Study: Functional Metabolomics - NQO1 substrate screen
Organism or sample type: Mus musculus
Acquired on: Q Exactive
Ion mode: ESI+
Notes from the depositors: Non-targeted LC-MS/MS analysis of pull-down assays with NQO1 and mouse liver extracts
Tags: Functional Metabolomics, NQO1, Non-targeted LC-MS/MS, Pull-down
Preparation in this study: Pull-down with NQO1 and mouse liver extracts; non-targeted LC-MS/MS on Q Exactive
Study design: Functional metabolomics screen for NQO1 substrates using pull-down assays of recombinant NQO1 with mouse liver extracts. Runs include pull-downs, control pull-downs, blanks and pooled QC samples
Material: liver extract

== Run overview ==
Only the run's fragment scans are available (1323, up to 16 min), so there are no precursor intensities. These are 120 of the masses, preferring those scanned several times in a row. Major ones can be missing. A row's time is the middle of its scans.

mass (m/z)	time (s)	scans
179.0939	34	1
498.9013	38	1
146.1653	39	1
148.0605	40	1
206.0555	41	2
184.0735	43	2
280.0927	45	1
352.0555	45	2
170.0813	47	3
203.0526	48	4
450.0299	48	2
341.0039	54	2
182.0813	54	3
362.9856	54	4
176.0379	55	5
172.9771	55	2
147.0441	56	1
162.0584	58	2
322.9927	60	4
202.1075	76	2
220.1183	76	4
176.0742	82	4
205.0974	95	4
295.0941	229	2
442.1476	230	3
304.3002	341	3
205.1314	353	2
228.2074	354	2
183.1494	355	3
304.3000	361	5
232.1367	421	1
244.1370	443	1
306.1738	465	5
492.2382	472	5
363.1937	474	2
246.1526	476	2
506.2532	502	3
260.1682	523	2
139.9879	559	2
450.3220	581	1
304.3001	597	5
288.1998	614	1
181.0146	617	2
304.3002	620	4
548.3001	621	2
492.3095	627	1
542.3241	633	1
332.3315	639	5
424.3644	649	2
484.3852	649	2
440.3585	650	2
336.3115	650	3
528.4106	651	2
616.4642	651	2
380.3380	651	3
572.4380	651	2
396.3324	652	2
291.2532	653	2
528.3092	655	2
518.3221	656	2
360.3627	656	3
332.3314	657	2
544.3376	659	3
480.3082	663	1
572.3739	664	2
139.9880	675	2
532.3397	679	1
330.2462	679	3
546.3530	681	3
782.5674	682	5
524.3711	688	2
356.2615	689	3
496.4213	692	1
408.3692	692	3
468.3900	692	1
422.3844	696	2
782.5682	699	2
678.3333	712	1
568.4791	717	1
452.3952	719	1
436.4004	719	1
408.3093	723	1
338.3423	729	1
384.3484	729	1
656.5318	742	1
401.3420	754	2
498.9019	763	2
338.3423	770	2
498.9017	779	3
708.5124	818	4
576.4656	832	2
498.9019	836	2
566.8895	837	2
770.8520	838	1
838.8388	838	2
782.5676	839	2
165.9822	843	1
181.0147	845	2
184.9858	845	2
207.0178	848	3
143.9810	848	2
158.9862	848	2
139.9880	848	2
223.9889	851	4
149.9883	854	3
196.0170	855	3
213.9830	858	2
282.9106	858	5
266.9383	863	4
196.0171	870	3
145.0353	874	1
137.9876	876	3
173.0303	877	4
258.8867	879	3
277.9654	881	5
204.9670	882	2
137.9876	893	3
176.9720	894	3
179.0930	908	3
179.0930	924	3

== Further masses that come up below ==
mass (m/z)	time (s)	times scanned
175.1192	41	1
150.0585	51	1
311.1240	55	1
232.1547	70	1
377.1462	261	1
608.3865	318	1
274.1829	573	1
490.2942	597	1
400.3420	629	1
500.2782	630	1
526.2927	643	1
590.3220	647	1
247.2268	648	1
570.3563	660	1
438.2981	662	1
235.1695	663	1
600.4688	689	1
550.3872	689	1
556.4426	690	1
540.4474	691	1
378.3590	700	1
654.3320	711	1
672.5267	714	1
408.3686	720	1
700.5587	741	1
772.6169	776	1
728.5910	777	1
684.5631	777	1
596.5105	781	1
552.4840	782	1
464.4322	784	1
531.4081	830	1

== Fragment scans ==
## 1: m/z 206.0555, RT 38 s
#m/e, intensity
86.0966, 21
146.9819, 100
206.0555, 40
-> Likely Phosphocholine, C[N+](C)(C)CCOP(=O)([O-])O (C5H14NO4P, [M+Na]+).
Chance of each structure for C5H14NO4P [M+Na]+: 89% Phosphocholine, C[N+](C)(C)CCOP(=O)([O-])O; 11% not listed
Peaks: m/z 206.0555 precursor; m/z 146.9819 C2H5NaO4P+ loss of C3H9N; m/z 86.0966 C5H12N+ loss of H2NaO4P

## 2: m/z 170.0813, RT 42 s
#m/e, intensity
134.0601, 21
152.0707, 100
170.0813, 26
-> C8H11NO3, seen as [M+H]+; assigned to pyridoxine, Cc1ncc(CO)c(CO)c1O. Class: Pyridines and derivatives.
Chance of each structure for C8H11NO3 [M+H]+: 91% pyridoxine, Cc1ncc(CO)c(CO)c1O; 9% not listed
Peaks: m/z 170.0813 precursor; m/z 152.0707 C8H10NO2+ loss of H2O; m/z 134.0601 C8H8NO+ loss of 2 H2O

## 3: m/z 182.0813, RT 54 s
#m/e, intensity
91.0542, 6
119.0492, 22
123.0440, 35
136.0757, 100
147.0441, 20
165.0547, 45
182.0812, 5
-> C9H11NO3, seen as [M+H]+. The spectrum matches Tyrosine, NC(Cc1ccc(O)cc1)C(=O)O (MSI level 2). Compound class: Organic acids and derivatives / Carboxylic acids and derivatives.
Peaks: m/z 182.0812 precursor; m/z 165.0547 C9H9O3+ loss of NH3; m/z 147.0441 C9H7O2+ loss of H2O + NH3; m/z 136.0757 C8H10NO+ loss of CH2O2; m/z 123.0440 C7H7O2+ loss of C2H5NO; m/z 119.0492 C8H7O+ loss of CH5NO2; m/z 91.0542 C7H7+ loss of C2H5NO3

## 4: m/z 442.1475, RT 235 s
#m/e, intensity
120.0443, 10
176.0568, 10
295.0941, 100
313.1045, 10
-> C19H19N7O6, seen as [M+H]+; assigned to folic acid, Nc1nc(=O)c2nc(CNc3ccc(C(=O)NC(CCC(=O)O)C(=O)O)cc3)cnc2[nH]1. Class: Carboxylic acids and derivatives.
Chance of each structure for C19H19N7O6 [M+H]+: 98% folic acid, Nc1nc(=O)c2nc(CNc3ccc(C(=O)NC(CCC(=O)O)C(=O)O)cc3)cnc2[nH]1; 2% not listed
Peaks: m/z 313.1045 C14H13N6O3+ loss of C5H7NO3; m/z 295.0941 C14H11N6O2+ (*C(=O)c1ccc(NCc2cnc3[nH]c(N)nc(=O)c3n2)cc1); m/z 176.0568 C7H6N5O+ (*Cc1cnc2[nH]c(N)nc(=O)c2n1); m/z 120.0443 C7H6NO+

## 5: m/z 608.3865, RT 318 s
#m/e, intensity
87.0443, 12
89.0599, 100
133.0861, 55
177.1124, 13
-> C26H54O14, seen as [M+NH4]+; assigned to HO-PEG13-OH, OCCOCCOCCOCCOCCOCCOCCOCCOCCOCCOCCOCCOCCO. Class: Organooxygen compounds.
Chance of each structure for C26H54O14 [M+NH4]+: 97% HO-PEG13-OH, OCCOCCOCCOCCOCCOCCOCCOCCOCCOCCOCCOCCOCCO; 3% not listed
Peaks: m/z 177.1124 C8H17O4+ (*CCOCCOCCOCCO); m/z 133.0861 C6H13O3+ (*CCOCCOCCO); m/z 89.0599 C4H9O2+ (*CCOCCO); m/z 87.0443 C4H7O2+

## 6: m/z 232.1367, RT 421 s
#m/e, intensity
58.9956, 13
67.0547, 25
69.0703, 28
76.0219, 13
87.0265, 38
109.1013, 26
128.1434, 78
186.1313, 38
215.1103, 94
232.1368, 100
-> Likely 2-heptyl-1,3-thiazolidine-4-carboxylic acid, CCCCCCCC1NC(C(=O)O)CS1 (C11H21NO2S, [M+H]+).
Chance of each structure for C11H21NO2S [M+H]+: 71% 2-heptyl-1,3-thiazolidine-4-carboxylic acid, CCCCCCCC1NC(C(=O)O)CS1; 3% 2-heptan-3-yl-1,3-thiazolidine-4-carboxylic acid, CCCCC(CC)C1NC(C(=O)O)CS1; 26% not listed
Peaks: m/z 232.1368 precursor; m/z 215.1103 C11H19O2S+ loss of NH3; m/z 186.1313 C10H20NS+ loss of CH2O2; m/z 128.1434 C8H18N+ loss of C3H4O2S; m/z 109.1013 C8H13+ loss of C3H9NO2S; m/z 87.0265 C4H7S+ loss of C7H15NO2; m/z 76.0219 C2H6NS+ loss of C9H16O2; m/z 69.0703 C5H9+ loss of C6H13NO2S; m/z 67.0547 C5H7+ loss of C6H15NO2S; m/z 58.9956 C2H3S+ loss of C9H19NO2

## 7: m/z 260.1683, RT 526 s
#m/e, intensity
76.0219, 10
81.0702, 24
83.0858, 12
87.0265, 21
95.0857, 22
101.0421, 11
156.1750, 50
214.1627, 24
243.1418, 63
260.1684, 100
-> [M+H]+ of C13H25NO2S; best candidate, uncertain: 2-nonyl-1,3-thiazolidine-4-carboxylic acid, CCCCCCCCCC1NC(C(=O)O)CS1.
Chance of each structure for C13H25NO2S [M+H]+: 58% 2-nonyl-1,3-thiazolidine-4-carboxylic acid, CCCCCCCCCC1NC(C(=O)O)CS1; 42% not listed
Peaks: m/z 260.1684 precursor; m/z 243.1418 C13H23O2S+ loss of NH3; m/z 214.1627 C12H24NS+ loss of CH2O2; m/z 156.1750 C10H22N+ loss of C3H4O2S; m/z 101.0421 C5H9S+ loss of C8H17NO2; m/z 95.0857 C7H11+ loss of C6H15NO2S; m/z 87.0265 C4H7S+ loss of C9H19NO2; m/z 83.0858 C6H11+ loss of C7H15NO2S; m/z 81.0702 C6H9+ loss of C7H17NO2S; m/z 76.0219 C2H6NS+ loss of C11H20O2

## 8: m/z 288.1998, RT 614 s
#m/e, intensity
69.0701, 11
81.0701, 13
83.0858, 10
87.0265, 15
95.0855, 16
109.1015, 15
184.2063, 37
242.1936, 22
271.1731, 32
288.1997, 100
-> [M+H]+ of C15H29NO2S; a weak lead is 2-undecyl-1,3-thiazolidine-4-carboxylic Acid, CCCCCCCCCCCC1NC(C(=O)O)CS1 or something close to it. Class: Carboxylic acids and derivatives.
Peaks: m/z 288.1997 precursor; m/z 271.1731 C15H27O2S+ loss of NH3; m/z 242.1936 C14H28NS+ loss of CH2O2; m/z 184.2063 C12H26N+ loss of C3H4O2S; m/z 109.1015 C8H13+ loss of C7H17NO2S; m/z 95.0855 C7H11+ loss of C8H19NO2S; m/z 87.0265 C4H7S+; m/z 83.0858 C6H11+; m/z 81.0701 C6H9+; m/z 69.0701 C5H9+

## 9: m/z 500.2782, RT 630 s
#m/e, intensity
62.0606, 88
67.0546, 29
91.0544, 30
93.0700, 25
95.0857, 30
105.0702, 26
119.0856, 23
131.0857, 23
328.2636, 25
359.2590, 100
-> Fragments are those of a lysophosphatidylethanolamine. Mass fits LPE 20:5, C25H42NO7P, as [M+H]+. The chain is known only by its carbons and double bonds.
Peaks: m/z 359.2590 C23H35O3+ loss of C2H8NO4P; m/z 328.2636 C22H34NO+ loss of C3H9O6P; m/z 131.0857 C10H11+; m/z 119.0856 C9H11+; m/z 105.0702 C8H9+; m/z 95.0857 C7H11+; m/z 93.0700 C7H9+; m/z 91.0544 C7H7+; m/z 67.0546 C5H7+; m/z 62.0606 C2H8NO+

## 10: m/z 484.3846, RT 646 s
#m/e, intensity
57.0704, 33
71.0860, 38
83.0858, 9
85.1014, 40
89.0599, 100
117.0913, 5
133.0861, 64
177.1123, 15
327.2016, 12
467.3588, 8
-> [M+NH4]+ of C24H50O8; a weak lead is CCCCCCCCCCOCCOCCOCCOCCOCCOCCOCCO or something close to it. Class: Organooxygen compounds.
Peaks: m/z 467.3588 C24H51O8+ loss of NH3; m/z 327.2016 C14H31O8+ loss of C10H23N; m/z 177.1123 C8H17O4+; m/z 133.0861 C6H13O3+; m/z 117.0913 C6H13O2+; m/z 89.0599 C4H9O2+; m/z 85.1014 C6H13+; m/z 83.0858 C6H11+; m/z 71.0860 C5H11+; m/z 57.0704 C4H9+

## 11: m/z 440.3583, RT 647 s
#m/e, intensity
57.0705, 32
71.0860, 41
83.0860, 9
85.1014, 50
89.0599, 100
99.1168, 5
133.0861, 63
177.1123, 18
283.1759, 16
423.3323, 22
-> [M+NH4]+ of C22H46O7; a weak lead is CCCCCCCCCCOCCOCCOCCOCCOCCOCCO or something close to it. Class: Organooxygen compounds.
Peaks: m/z 423.3323 C22H47O7+ loss of NH3; m/z 283.1759 C12H27O7+ loss of C10H23N; m/z 177.1123 C8H17O4+; m/z 133.0861 C6H13O3+; m/z 99.1168 C7H15+; m/z 89.0599 C4H9O2+; m/z 85.1014 C6H13+; m/z 83.0860 C6H11+; m/z 71.0860 C5H11+; m/z 57.0705 C4H9+

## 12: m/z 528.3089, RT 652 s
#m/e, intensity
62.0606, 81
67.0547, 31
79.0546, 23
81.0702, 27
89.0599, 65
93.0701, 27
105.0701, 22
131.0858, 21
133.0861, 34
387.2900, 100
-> LPE 22:5, C27H46NO7P, [M+H]+; lysophosphatidylethanolamine by its class-specific fragments. Double-bond position and branching are not determined.
Peaks: m/z 387.2900 C25H39O3+ loss of C2H8NO4P; m/z 131.0858 C10H11+; m/z 105.0701 C8H9+; m/z 93.0701 C7H9+; m/z 81.0702 C6H9+; m/z 79.0546 C6H7+; m/z 67.0547 C5H7+; m/z 62.0606 C2H8NO+

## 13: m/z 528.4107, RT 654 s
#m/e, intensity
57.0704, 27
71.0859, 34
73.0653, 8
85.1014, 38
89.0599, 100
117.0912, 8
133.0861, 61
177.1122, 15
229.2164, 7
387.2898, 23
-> [M+NH4]+ of C26H54O9; probably CCCCCCCCCCOCCOCCOCCOCCOCCOCCOCCOCCO or a near isomer. Class: Organooxygen compounds.
Peaks: m/z 229.2164 C14H29O2+; m/z 177.1122 C8H17O4+; m/z 133.0861 C6H13O3+; m/z 117.0912 C6H13O2+; m/z 89.0599 C4H9O2+; m/z 85.1014 C6H13+; m/z 73.0653 C4H9O+; m/z 71.0859 C5H11+; m/z 57.0704 C4H9+

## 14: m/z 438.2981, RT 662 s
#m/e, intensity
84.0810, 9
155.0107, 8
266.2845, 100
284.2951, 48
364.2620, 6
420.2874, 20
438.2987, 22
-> [M+H]+ of LPE O-16:1, C21H44NO6P; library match, given at the level the spectrum supports.
Peaks: m/z 438.2987 precursor; m/z 420.2874 C21H43NO5P+ loss of H2O; m/z 364.2620 C18H39NO4P+ loss of C3H6O2; m/z 284.2951 C18H38NO+ loss of C3H7O5P; m/z 266.2845 C18H36N+ loss of C3H9O6P; m/z 155.0107 C3H8O5P+; m/z 84.0810 C5H10N+

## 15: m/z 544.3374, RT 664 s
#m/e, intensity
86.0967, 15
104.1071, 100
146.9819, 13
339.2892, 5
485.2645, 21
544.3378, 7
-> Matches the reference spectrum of LPC 18:1: C26H52NO7P, ion [M+Na]+. Class: lysophosphatidylcholine.
Peaks: m/z 544.3378 precursor; m/z 485.2645 C23H43NaO7P+ loss of C3H9N; m/z 339.2892 C21H39O3+; m/z 146.9819 C2H5NaO4P+; m/z 104.1071 C5H14NO+; m/z 86.0967 C5H12N+

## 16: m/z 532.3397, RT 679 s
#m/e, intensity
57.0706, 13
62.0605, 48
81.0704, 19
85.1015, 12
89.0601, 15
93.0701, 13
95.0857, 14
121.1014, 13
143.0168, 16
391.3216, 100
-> lysophosphatidylethanolamine; LPE 22:3; C27H50NO7P; [M+H]+.
Peaks: m/z 391.3216 C25H43O3+ loss of C2H8NO4P; m/z 121.1014 C9H13+; m/z 95.0857 C7H11+; m/z 93.0701 C7H9+; m/z 85.1015 C6H13+; m/z 81.0704 C6H9+; m/z 62.0605 C2H8NO+; m/z 57.0706 C4H9+

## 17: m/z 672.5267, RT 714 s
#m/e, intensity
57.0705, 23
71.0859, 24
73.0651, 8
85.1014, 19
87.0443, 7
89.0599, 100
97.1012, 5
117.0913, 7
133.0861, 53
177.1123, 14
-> [M+NH4]+ of C34H70O11; a weak lead is CCCCCCCCCCCCCCOCCOCCOCCOCCOCCOCCOCCOCCOCCOCCO or something close to it. Class: Organooxygen compounds.
Chance of each structure for C34H70O11 [M+NH4]+: 44% CCCCCCCCCCCCCCOCCOCCOCCOCCOCCOCCOCCOCCOCCOCCO; 56% not listed
Peaks: m/z 177.1123 C8H17O4+; m/z 133.0861 C6H13O3+; m/z 117.0913 C6H13O2+; m/z 97.1012 C7H13+; m/z 89.0599 C4H9O2+; m/z 87.0443 C4H7O2+; m/z 85.1014 C6H13+; m/z 73.0651 C4H9O+; m/z 71.0859 C5H11+; m/z 57.0705 C4H9+

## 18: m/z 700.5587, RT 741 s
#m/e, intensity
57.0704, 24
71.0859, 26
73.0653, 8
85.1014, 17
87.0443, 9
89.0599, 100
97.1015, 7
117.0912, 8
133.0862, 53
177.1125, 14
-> [M+NH4]+ of C36H74O11; a weak lead is CCCCCCCCCCCCCCCCOCCOCCOCCOCCOCCOCCOCCOCCOCCOCCO or something close to it. Class: Organooxygen compounds.
Peaks: m/z 177.1125 C8H17O4+; m/z 133.0862 C6H13O3+; m/z 117.0912 C6H13O2+; m/z 97.1015 C7H13+; m/z 89.0599 C4H9O2+; m/z 87.0443 C4H7O2+; m/z 85.1014 C6H13+; m/z 73.0653 C4H9O+; m/z 71.0859 C5H11+; m/z 57.0704 C4H9+

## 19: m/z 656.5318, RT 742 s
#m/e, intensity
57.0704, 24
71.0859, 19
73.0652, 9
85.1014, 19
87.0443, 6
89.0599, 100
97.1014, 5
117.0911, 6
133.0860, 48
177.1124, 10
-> [M+NH4]+ of C34H70O10; a weak lead is CCCCCCCCCCCCCCCCOCCOCCOCCOCCOCCOCCOCCOCCOCCO or something close to it. Class: Organooxygen compounds.
Peaks: m/z 117.0911 C6H13O2+; m/z 97.1014 C7H13+; m/z 87.0443 C4H7O2+; m/z 85.1014 C6H13+; m/z 73.0652 C4H9O+; m/z 71.0859 C5H11+; m/z 57.0704 C4H9+

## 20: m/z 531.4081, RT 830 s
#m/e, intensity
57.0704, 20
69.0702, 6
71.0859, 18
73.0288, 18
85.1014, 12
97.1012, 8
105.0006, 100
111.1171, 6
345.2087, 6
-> Level 3: C30H58O5S | [M+H]+ | CCCCCCCCCCCCOC(=O)CCSCCC(=O)OCCCCCCC(O)CCCCC or isomer Chain isomers are possible. Belongs to Organic acids and derivatives / Carboxylic acids and derivatives.
Peaks: m/z 111.1171 C8H15+; m/z 105.0006 C3H5O2S+; m/z 97.1012 C7H13+; m/z 85.1014 C6H13+; m/z 73.0288 C3H5O2+; m/z 71.0859 C5H11+

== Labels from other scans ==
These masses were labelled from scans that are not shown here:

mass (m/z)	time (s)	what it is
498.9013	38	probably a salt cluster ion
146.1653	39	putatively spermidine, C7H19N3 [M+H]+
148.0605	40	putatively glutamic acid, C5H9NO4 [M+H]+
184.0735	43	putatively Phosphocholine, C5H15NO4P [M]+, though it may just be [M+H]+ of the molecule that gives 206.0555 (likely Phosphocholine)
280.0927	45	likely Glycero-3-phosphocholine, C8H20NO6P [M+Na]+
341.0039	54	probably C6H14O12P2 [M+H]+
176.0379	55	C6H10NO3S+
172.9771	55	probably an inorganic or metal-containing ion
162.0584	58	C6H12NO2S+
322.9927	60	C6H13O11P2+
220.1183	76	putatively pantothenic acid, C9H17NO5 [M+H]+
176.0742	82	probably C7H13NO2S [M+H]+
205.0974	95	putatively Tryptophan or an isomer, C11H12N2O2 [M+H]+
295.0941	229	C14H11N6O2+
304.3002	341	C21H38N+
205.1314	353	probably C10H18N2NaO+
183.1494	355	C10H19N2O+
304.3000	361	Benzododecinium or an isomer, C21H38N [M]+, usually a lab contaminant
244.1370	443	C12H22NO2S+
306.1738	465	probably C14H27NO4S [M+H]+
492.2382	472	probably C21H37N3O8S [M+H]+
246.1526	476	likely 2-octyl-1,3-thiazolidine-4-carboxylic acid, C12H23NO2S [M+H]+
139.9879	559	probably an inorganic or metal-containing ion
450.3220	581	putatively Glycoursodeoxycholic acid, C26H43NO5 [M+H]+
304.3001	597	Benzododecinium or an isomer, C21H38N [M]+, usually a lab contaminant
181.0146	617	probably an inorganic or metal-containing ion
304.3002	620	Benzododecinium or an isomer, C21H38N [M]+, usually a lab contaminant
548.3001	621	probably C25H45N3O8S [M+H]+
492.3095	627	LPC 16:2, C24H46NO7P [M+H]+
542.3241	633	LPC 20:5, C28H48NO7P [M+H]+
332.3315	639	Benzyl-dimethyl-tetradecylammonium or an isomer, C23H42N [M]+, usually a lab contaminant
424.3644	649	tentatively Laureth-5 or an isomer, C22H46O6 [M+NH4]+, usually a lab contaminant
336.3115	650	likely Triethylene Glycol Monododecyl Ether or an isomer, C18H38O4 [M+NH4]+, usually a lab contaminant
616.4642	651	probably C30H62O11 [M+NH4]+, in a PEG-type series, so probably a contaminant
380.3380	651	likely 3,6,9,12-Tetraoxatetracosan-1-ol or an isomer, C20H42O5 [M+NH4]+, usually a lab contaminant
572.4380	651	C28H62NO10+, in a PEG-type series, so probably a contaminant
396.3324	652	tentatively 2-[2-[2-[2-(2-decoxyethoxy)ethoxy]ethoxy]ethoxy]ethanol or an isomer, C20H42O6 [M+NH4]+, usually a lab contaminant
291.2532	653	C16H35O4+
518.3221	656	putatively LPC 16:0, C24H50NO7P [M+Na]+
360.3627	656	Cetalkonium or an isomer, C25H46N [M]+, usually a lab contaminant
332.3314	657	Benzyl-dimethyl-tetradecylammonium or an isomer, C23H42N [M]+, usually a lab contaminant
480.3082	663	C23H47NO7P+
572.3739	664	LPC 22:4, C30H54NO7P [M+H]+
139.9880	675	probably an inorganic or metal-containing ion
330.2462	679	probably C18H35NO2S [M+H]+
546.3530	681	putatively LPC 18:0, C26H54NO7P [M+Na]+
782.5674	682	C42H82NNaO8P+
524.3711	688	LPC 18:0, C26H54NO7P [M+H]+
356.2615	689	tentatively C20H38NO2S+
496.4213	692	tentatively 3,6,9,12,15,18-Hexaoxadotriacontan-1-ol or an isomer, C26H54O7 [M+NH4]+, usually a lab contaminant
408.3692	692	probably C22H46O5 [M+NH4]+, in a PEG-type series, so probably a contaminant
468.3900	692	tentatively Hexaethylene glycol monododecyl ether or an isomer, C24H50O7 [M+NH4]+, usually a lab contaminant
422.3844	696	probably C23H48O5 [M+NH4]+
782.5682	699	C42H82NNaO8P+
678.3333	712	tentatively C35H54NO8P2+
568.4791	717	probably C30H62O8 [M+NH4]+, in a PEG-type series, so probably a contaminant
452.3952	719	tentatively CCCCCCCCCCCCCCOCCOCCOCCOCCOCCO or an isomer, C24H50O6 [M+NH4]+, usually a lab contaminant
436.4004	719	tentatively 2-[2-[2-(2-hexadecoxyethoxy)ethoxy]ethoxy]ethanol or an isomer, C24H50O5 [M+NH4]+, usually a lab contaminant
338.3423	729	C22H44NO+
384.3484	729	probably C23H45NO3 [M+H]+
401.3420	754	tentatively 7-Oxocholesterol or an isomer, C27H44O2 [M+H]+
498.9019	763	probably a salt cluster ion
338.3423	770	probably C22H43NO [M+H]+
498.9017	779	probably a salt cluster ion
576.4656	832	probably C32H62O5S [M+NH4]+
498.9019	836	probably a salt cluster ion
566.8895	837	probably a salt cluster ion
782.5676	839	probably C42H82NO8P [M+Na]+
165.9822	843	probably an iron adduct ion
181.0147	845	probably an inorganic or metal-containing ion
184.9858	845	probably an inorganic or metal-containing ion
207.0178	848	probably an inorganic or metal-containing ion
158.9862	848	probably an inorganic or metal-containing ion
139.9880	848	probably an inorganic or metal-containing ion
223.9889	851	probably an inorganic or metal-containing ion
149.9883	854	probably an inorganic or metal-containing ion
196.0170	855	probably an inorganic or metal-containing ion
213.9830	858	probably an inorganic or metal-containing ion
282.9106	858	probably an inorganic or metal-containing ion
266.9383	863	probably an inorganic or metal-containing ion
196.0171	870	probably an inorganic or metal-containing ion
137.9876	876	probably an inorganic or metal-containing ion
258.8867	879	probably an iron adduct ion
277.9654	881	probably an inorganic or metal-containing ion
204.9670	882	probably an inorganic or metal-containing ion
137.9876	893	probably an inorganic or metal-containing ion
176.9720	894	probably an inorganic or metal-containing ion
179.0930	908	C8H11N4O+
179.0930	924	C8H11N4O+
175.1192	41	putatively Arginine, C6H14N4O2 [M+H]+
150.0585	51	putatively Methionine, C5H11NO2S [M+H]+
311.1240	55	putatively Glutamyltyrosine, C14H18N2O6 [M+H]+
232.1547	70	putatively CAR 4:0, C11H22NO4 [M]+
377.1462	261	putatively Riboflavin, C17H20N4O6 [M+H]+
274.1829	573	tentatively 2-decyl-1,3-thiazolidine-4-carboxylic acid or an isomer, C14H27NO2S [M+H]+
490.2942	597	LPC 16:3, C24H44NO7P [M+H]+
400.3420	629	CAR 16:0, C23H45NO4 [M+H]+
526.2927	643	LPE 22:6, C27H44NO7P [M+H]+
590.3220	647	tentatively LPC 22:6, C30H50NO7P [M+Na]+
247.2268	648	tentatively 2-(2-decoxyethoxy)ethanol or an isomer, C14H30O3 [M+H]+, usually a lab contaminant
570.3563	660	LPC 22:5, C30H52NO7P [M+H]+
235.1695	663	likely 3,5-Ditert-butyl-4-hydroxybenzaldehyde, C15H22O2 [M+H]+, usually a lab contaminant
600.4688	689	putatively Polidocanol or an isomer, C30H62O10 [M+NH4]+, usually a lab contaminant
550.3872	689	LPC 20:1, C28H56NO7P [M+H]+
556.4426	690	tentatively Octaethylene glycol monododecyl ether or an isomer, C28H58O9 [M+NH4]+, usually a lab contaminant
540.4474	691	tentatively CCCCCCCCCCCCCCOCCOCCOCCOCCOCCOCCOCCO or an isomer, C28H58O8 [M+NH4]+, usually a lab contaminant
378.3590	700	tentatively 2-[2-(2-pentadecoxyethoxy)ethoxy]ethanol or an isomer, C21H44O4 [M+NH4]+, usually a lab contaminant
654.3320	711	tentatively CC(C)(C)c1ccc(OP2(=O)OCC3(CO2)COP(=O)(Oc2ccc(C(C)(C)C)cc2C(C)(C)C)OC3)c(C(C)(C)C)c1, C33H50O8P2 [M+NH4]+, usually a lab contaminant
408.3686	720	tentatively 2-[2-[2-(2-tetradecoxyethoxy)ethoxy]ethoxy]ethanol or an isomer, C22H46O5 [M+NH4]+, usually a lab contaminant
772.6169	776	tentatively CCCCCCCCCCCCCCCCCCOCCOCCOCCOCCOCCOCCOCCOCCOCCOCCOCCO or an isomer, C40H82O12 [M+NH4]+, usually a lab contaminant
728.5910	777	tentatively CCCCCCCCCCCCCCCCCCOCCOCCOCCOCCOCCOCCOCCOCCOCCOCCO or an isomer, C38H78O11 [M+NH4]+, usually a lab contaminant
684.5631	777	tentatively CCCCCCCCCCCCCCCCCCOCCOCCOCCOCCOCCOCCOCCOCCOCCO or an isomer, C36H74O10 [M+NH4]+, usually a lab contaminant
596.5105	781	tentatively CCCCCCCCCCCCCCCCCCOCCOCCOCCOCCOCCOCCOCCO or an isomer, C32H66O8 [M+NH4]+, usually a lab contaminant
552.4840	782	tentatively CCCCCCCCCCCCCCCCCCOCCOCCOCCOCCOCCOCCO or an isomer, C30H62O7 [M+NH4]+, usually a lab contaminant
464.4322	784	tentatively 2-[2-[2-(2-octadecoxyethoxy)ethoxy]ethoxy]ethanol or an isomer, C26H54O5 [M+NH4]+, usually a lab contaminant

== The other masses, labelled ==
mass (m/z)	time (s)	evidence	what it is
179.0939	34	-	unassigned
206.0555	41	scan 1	likely Phosphocholine, C5H14NO4P [M+Na]+
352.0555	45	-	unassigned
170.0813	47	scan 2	pyridoxine, C8H11NO3 [M+H]+
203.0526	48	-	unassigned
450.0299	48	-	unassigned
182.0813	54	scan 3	putatively Tyrosine, C9H11NO3 [M+H]+
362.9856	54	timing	probably [M+Na]+ of the molecule that gives 341.0039 (C6H14O12P2)
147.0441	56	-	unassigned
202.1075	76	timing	probably [M+H-H2O]+ of the molecule that gives 220.1183 (putatively pantothenic acid)
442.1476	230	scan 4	folic acid, C19H19N7O6 [M+H]+
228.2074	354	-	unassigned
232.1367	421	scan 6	likely 2-heptyl-1,3-thiazolidine-4-carboxylic acid, C11H21NO2S [M+H]+
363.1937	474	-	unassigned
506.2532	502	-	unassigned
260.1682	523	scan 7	tentatively 2-nonyl-1,3-thiazolidine-4-carboxylic acid, C13H25NO2S [M+H]+
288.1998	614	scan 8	tentatively 2-undecyl-1,3-thiazolidine-4-carboxylic Acid or an isomer, C15H29NO2S [M+H]+
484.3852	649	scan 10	tentatively CCCCCCCCCCOCCOCCOCCOCCOCCOCCOCCO or an isomer, C24H50O8 [M+NH4]+, usually a lab contaminant
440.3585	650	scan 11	tentatively CCCCCCCCCCOCCOCCOCCOCCOCCOCCO or an isomer, C22H46O7 [M+NH4]+, usually a lab contaminant
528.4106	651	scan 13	likely CCCCCCCCCCOCCOCCOCCOCCOCCOCCOCCOCCO or an isomer, C26H54O9 [M+NH4]+, usually a lab contaminant
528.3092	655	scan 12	LPE 22:5, C27H46NO7P [M+H]+
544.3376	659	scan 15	putatively LPC 18:1, C26H52NO7P [M+Na]+
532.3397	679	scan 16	LPE 22:3, C27H50NO7P [M+H]+
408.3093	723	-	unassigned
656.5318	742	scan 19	tentatively CCCCCCCCCCCCCCCCOCCOCCOCCOCCOCCOCCOCCOCCOCCO or an isomer, C34H70O10 [M+NH4]+, usually a lab contaminant
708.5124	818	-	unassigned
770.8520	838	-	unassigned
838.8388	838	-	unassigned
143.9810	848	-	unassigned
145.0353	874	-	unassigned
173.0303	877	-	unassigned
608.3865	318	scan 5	HO-PEG13-OH, C26H54O14 [M+NH4]+, usually a lab contaminant
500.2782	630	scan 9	LPE 20:5, C25H42NO7P [M+H]+
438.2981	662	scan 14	putatively LPE O-16:1, C21H44NO6P [M+H]+
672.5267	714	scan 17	tentatively CCCCCCCCCCCCCCOCCOCCOCCOCCOCCOCCOCCOCCOCCOCCO or an isomer, C34H70O11 [M+NH4]+, usually a lab contaminant
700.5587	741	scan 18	tentatively CCCCCCCCCCCCCCCCOCCOCCOCCOCCOCCOCCOCCOCCOCCOCCO or an isomer, C36H74O11 [M+NH4]+, usually a lab contaminant
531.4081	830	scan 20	tentatively CCCCCCCCCCCCOC(=O)CCSCCC(=O)OCCCCCCC(O)CCCCC or an isomer, C30H58O5S [M+H]+, usually a lab contaminant

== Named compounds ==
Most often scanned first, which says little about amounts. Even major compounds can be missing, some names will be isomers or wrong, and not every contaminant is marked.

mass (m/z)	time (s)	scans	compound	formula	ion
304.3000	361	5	Benzododecinium or an isomer, usually a lab contaminant	C21H38N	[M]+
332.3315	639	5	Benzyl-dimethyl-tetradecylammonium or an isomer, usually a lab contaminant	C23H42N	[M]+
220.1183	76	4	putatively pantothenic acid	C9H17NO5	[M+H]+
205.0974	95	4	putatively Tryptophan or an isomer	C11H12N2O2	[M+H]+
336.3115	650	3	likely Triethylene Glycol Monododecyl Ether or an isomer, usually a lab contaminant	C18H38O4	[M+NH4]+
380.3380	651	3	likely 3,6,9,12-Tetraoxatetracosan-1-ol or an isomer, usually a lab contaminant	C20H42O5	[M+NH4]+
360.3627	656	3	Cetalkonium or an isomer, usually a lab contaminant	C25H46N	[M]+
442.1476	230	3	folic acid	C19H19N7O6	[M+H]+
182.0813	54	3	putatively Tyrosine	C9H11NO3	[M+H]+
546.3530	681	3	putatively LPC 18:0	C26H54NO7P	[M+Na]+
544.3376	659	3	putatively LPC 18:1	C26H52NO7P	[M+Na]+
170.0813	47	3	pyridoxine	C8H11NO3	[M+H]+
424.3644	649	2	tentatively Laureth-5 or an isomer, usually a lab contaminant	C22H46O6	[M+NH4]+
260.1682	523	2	tentatively 2-nonyl-1,3-thiazolidine-4-carboxylic acid	C13H25NO2S	[M+H]+
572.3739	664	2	LPC 22:4	C30H54NO7P	[M+H]+
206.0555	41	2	likely Phosphocholine	C5H14NO4P	[M+Na]+
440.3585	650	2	tentatively CCCCCCCCCCOCCOCCOCCOCCOCCOCCO or an isomer, usually a lab contaminant	C22H46O7	[M+NH4]+
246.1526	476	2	likely 2-octyl-1,3-thiazolidine-4-carboxylic acid	C12H23NO2S	[M+H]+
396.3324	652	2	tentatively 2-[2-[2-[2-(2-decoxyethoxy)ethoxy]ethoxy]ethoxy]ethanol or an isomer, usually a lab contaminant	C20H42O6	[M+NH4]+
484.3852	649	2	tentatively CCCCCCCCCCOCCOCCOCCOCCOCCOCCOCCO or an isomer, usually a lab contaminant	C24H50O8	[M+NH4]+
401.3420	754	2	tentatively 7-Oxocholesterol or an isomer	C27H44O2	[M+H]+
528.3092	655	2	LPE 22:5	C27H46NO7P	[M+H]+
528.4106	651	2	likely CCCCCCCCCCOCCOCCOCCOCCOCCOCCOCCOCCO or an isomer, usually a lab contaminant	C26H54O9	[M+NH4]+
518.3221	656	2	putatively LPC 16:0	C24H50NO7P	[M+Na]+
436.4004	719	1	tentatively 2-[2-[2-(2-hexadecoxyethoxy)ethoxy]ethoxy]ethanol or an isomer, usually a lab contaminant	C24H50O5	[M+NH4]+
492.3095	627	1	LPC 16:2	C24H46NO7P	[M+H]+
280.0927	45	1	likely Glycero-3-phosphocholine	C8H20NO6P	[M+Na]+
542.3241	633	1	LPC 20:5	C28H48NO7P	[M+H]+
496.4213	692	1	tentatively 3,6,9,12,15,18-Hexaoxadotriacontan-1-ol or an isomer, usually a lab contaminant	C26H54O7	[M+NH4]+
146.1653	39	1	putatively spermidine	C7H19N3	[M+H]+
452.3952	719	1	tentatively CCCCCCCCCCCCCCOCCOCCOCCOCCOCCO or an isomer, usually a lab contaminant	C24H50O6	[M+NH4]+
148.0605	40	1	putatively glutamic acid	C5H9NO4	[M+H]+
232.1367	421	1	likely 2-heptyl-1,3-thiazolidine-4-carboxylic acid	C11H21NO2S	[M+H]+
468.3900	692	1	tentatively Hexaethylene glycol monododecyl ether or an isomer, usually a lab contaminant	C24H50O7	[M+NH4]+
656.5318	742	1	tentatively CCCCCCCCCCCCCCCCOCCOCCOCCOCCOCCOCCOCCOCCOCCO or an isomer, usually a lab contaminant	C34H70O10	[M+NH4]+
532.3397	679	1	LPE 22:3	C27H50NO7P	[M+H]+
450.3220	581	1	putatively Glycoursodeoxycholic acid	C26H43NO5	[M+H]+
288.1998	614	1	tentatively 2-undecyl-1,3-thiazolidine-4-carboxylic Acid or an isomer	C15H29NO2S	[M+H]+
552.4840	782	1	tentatively CCCCCCCCCCCCCCCCCCOCCOCCOCCOCCOCCOCCO or an isomer, usually a lab contaminant	C30H62O7	[M+NH4]+
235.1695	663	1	likely 3,5-Ditert-butyl-4-hydroxybenzaldehyde, usually a lab contaminant	C15H22O2	[M+H]+
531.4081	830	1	tentatively CCCCCCCCCCCCOC(=O)CCSCCC(=O)OCCCCCCC(O)CCCCC or an isomer, usually a lab contaminant	C30H58O5S	[M+H]+
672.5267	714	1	tentatively CCCCCCCCCCCCCCOCCOCCOCCOCCOCCOCCOCCOCCOCCOCCO or an isomer, usually a lab contaminant	C34H70O11	[M+NH4]+
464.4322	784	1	tentatively 2-[2-[2-(2-octadecoxyethoxy)ethoxy]ethoxy]ethanol or an isomer, usually a lab contaminant	C26H54O5	[M+NH4]+
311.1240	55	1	putatively Glutamyltyrosine	C14H18N2O6	[M+H]+
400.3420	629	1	CAR 16:0	C23H45NO4	[M+H]+
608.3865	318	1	HO-PEG13-OH, usually a lab contaminant	C26H54O14	[M+NH4]+
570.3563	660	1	LPC 22:5	C30H52NO7P	[M+H]+
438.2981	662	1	putatively LPE O-16:1	C21H44NO6P	[M+H]+
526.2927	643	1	LPE 22:6	C27H44NO7P	[M+H]+
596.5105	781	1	tentatively CCCCCCCCCCCCCCCCCCOCCOCCOCCOCCOCCOCCOCCO or an isomer, usually a lab contaminant	C32H66O8	[M+NH4]+
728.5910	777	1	tentatively CCCCCCCCCCCCCCCCCCOCCOCCOCCOCCOCCOCCOCCOCCOCCOCCO or an isomer, usually a lab contaminant	C38H78O11	[M+NH4]+
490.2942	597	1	LPC 16:3	C24H44NO7P	[M+H]+
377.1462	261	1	putatively Riboflavin	C17H20N4O6	[M+H]+
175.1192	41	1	putatively Arginine	C6H14N4O2	[M+H]+
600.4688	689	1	putatively Polidocanol or an isomer, usually a lab contaminant	C30H62O10	[M+NH4]+
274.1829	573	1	tentatively 2-decyl-1,3-thiazolidine-4-carboxylic acid or an isomer	C14H27NO2S	[M+H]+
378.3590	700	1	tentatively 2-[2-(2-pentadecoxyethoxy)ethoxy]ethanol or an isomer, usually a lab contaminant	C21H44O4	[M+NH4]+
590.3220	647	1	tentatively LPC 22:6	C30H50NO7P	[M+Na]+
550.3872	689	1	LPC 20:1	C28H56NO7P	[M+H]+
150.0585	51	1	putatively Methionine	C5H11NO2S	[M+H]+
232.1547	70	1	putatively CAR 4:0	C11H22NO4	[M]+
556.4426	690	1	tentatively Octaethylene glycol monododecyl ether or an isomer, usually a lab contaminant	C28H58O9	[M+NH4]+
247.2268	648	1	tentatively 2-(2-decoxyethoxy)ethanol or an isomer, usually a lab contaminant	C14H30O3	[M+H]+
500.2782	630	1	LPE 20:5	C25H42NO7P	[M+H]+
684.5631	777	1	tentatively CCCCCCCCCCCCCCCCCCOCCOCCOCCOCCOCCOCCOCCOCCOCCO or an isomer, usually a lab contaminant	C36H74O10	[M+NH4]+
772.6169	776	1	tentatively CCCCCCCCCCCCCCCCCCOCCOCCOCCOCCOCCOCCOCCOCCOCCOCCOCCO or an isomer, usually a lab contaminant	C40H82O12	[M+NH4]+
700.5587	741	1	tentatively CCCCCCCCCCCCCCCCOCCOCCOCCOCCOCCOCCOCCOCCOCCOCCO or an isomer, usually a lab contaminant	C36H74O11	[M+NH4]+
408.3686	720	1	tentatively 2-[2-[2-(2-tetradecoxyethoxy)ethoxy]ethoxy]ethanol or an isomer, usually a lab contaminant	C22H46O5	[M+NH4]+
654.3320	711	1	tentatively CC(C)(C)c1ccc(OP2(=O)OCC3(CO2)COP(=O)(Oc2ccc(C(C)(C)C)cc2C(C)(C)C)OC3)c(C(C)(C)C)c1, usually a lab contaminant	C33H50O8P2	[M+NH4]+
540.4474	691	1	tentatively CCCCCCCCCCCCCCOCCOCCOCCOCCOCCOCCOCCO or an isomer, usually a lab contaminant	C28H58O8	[M+NH4]+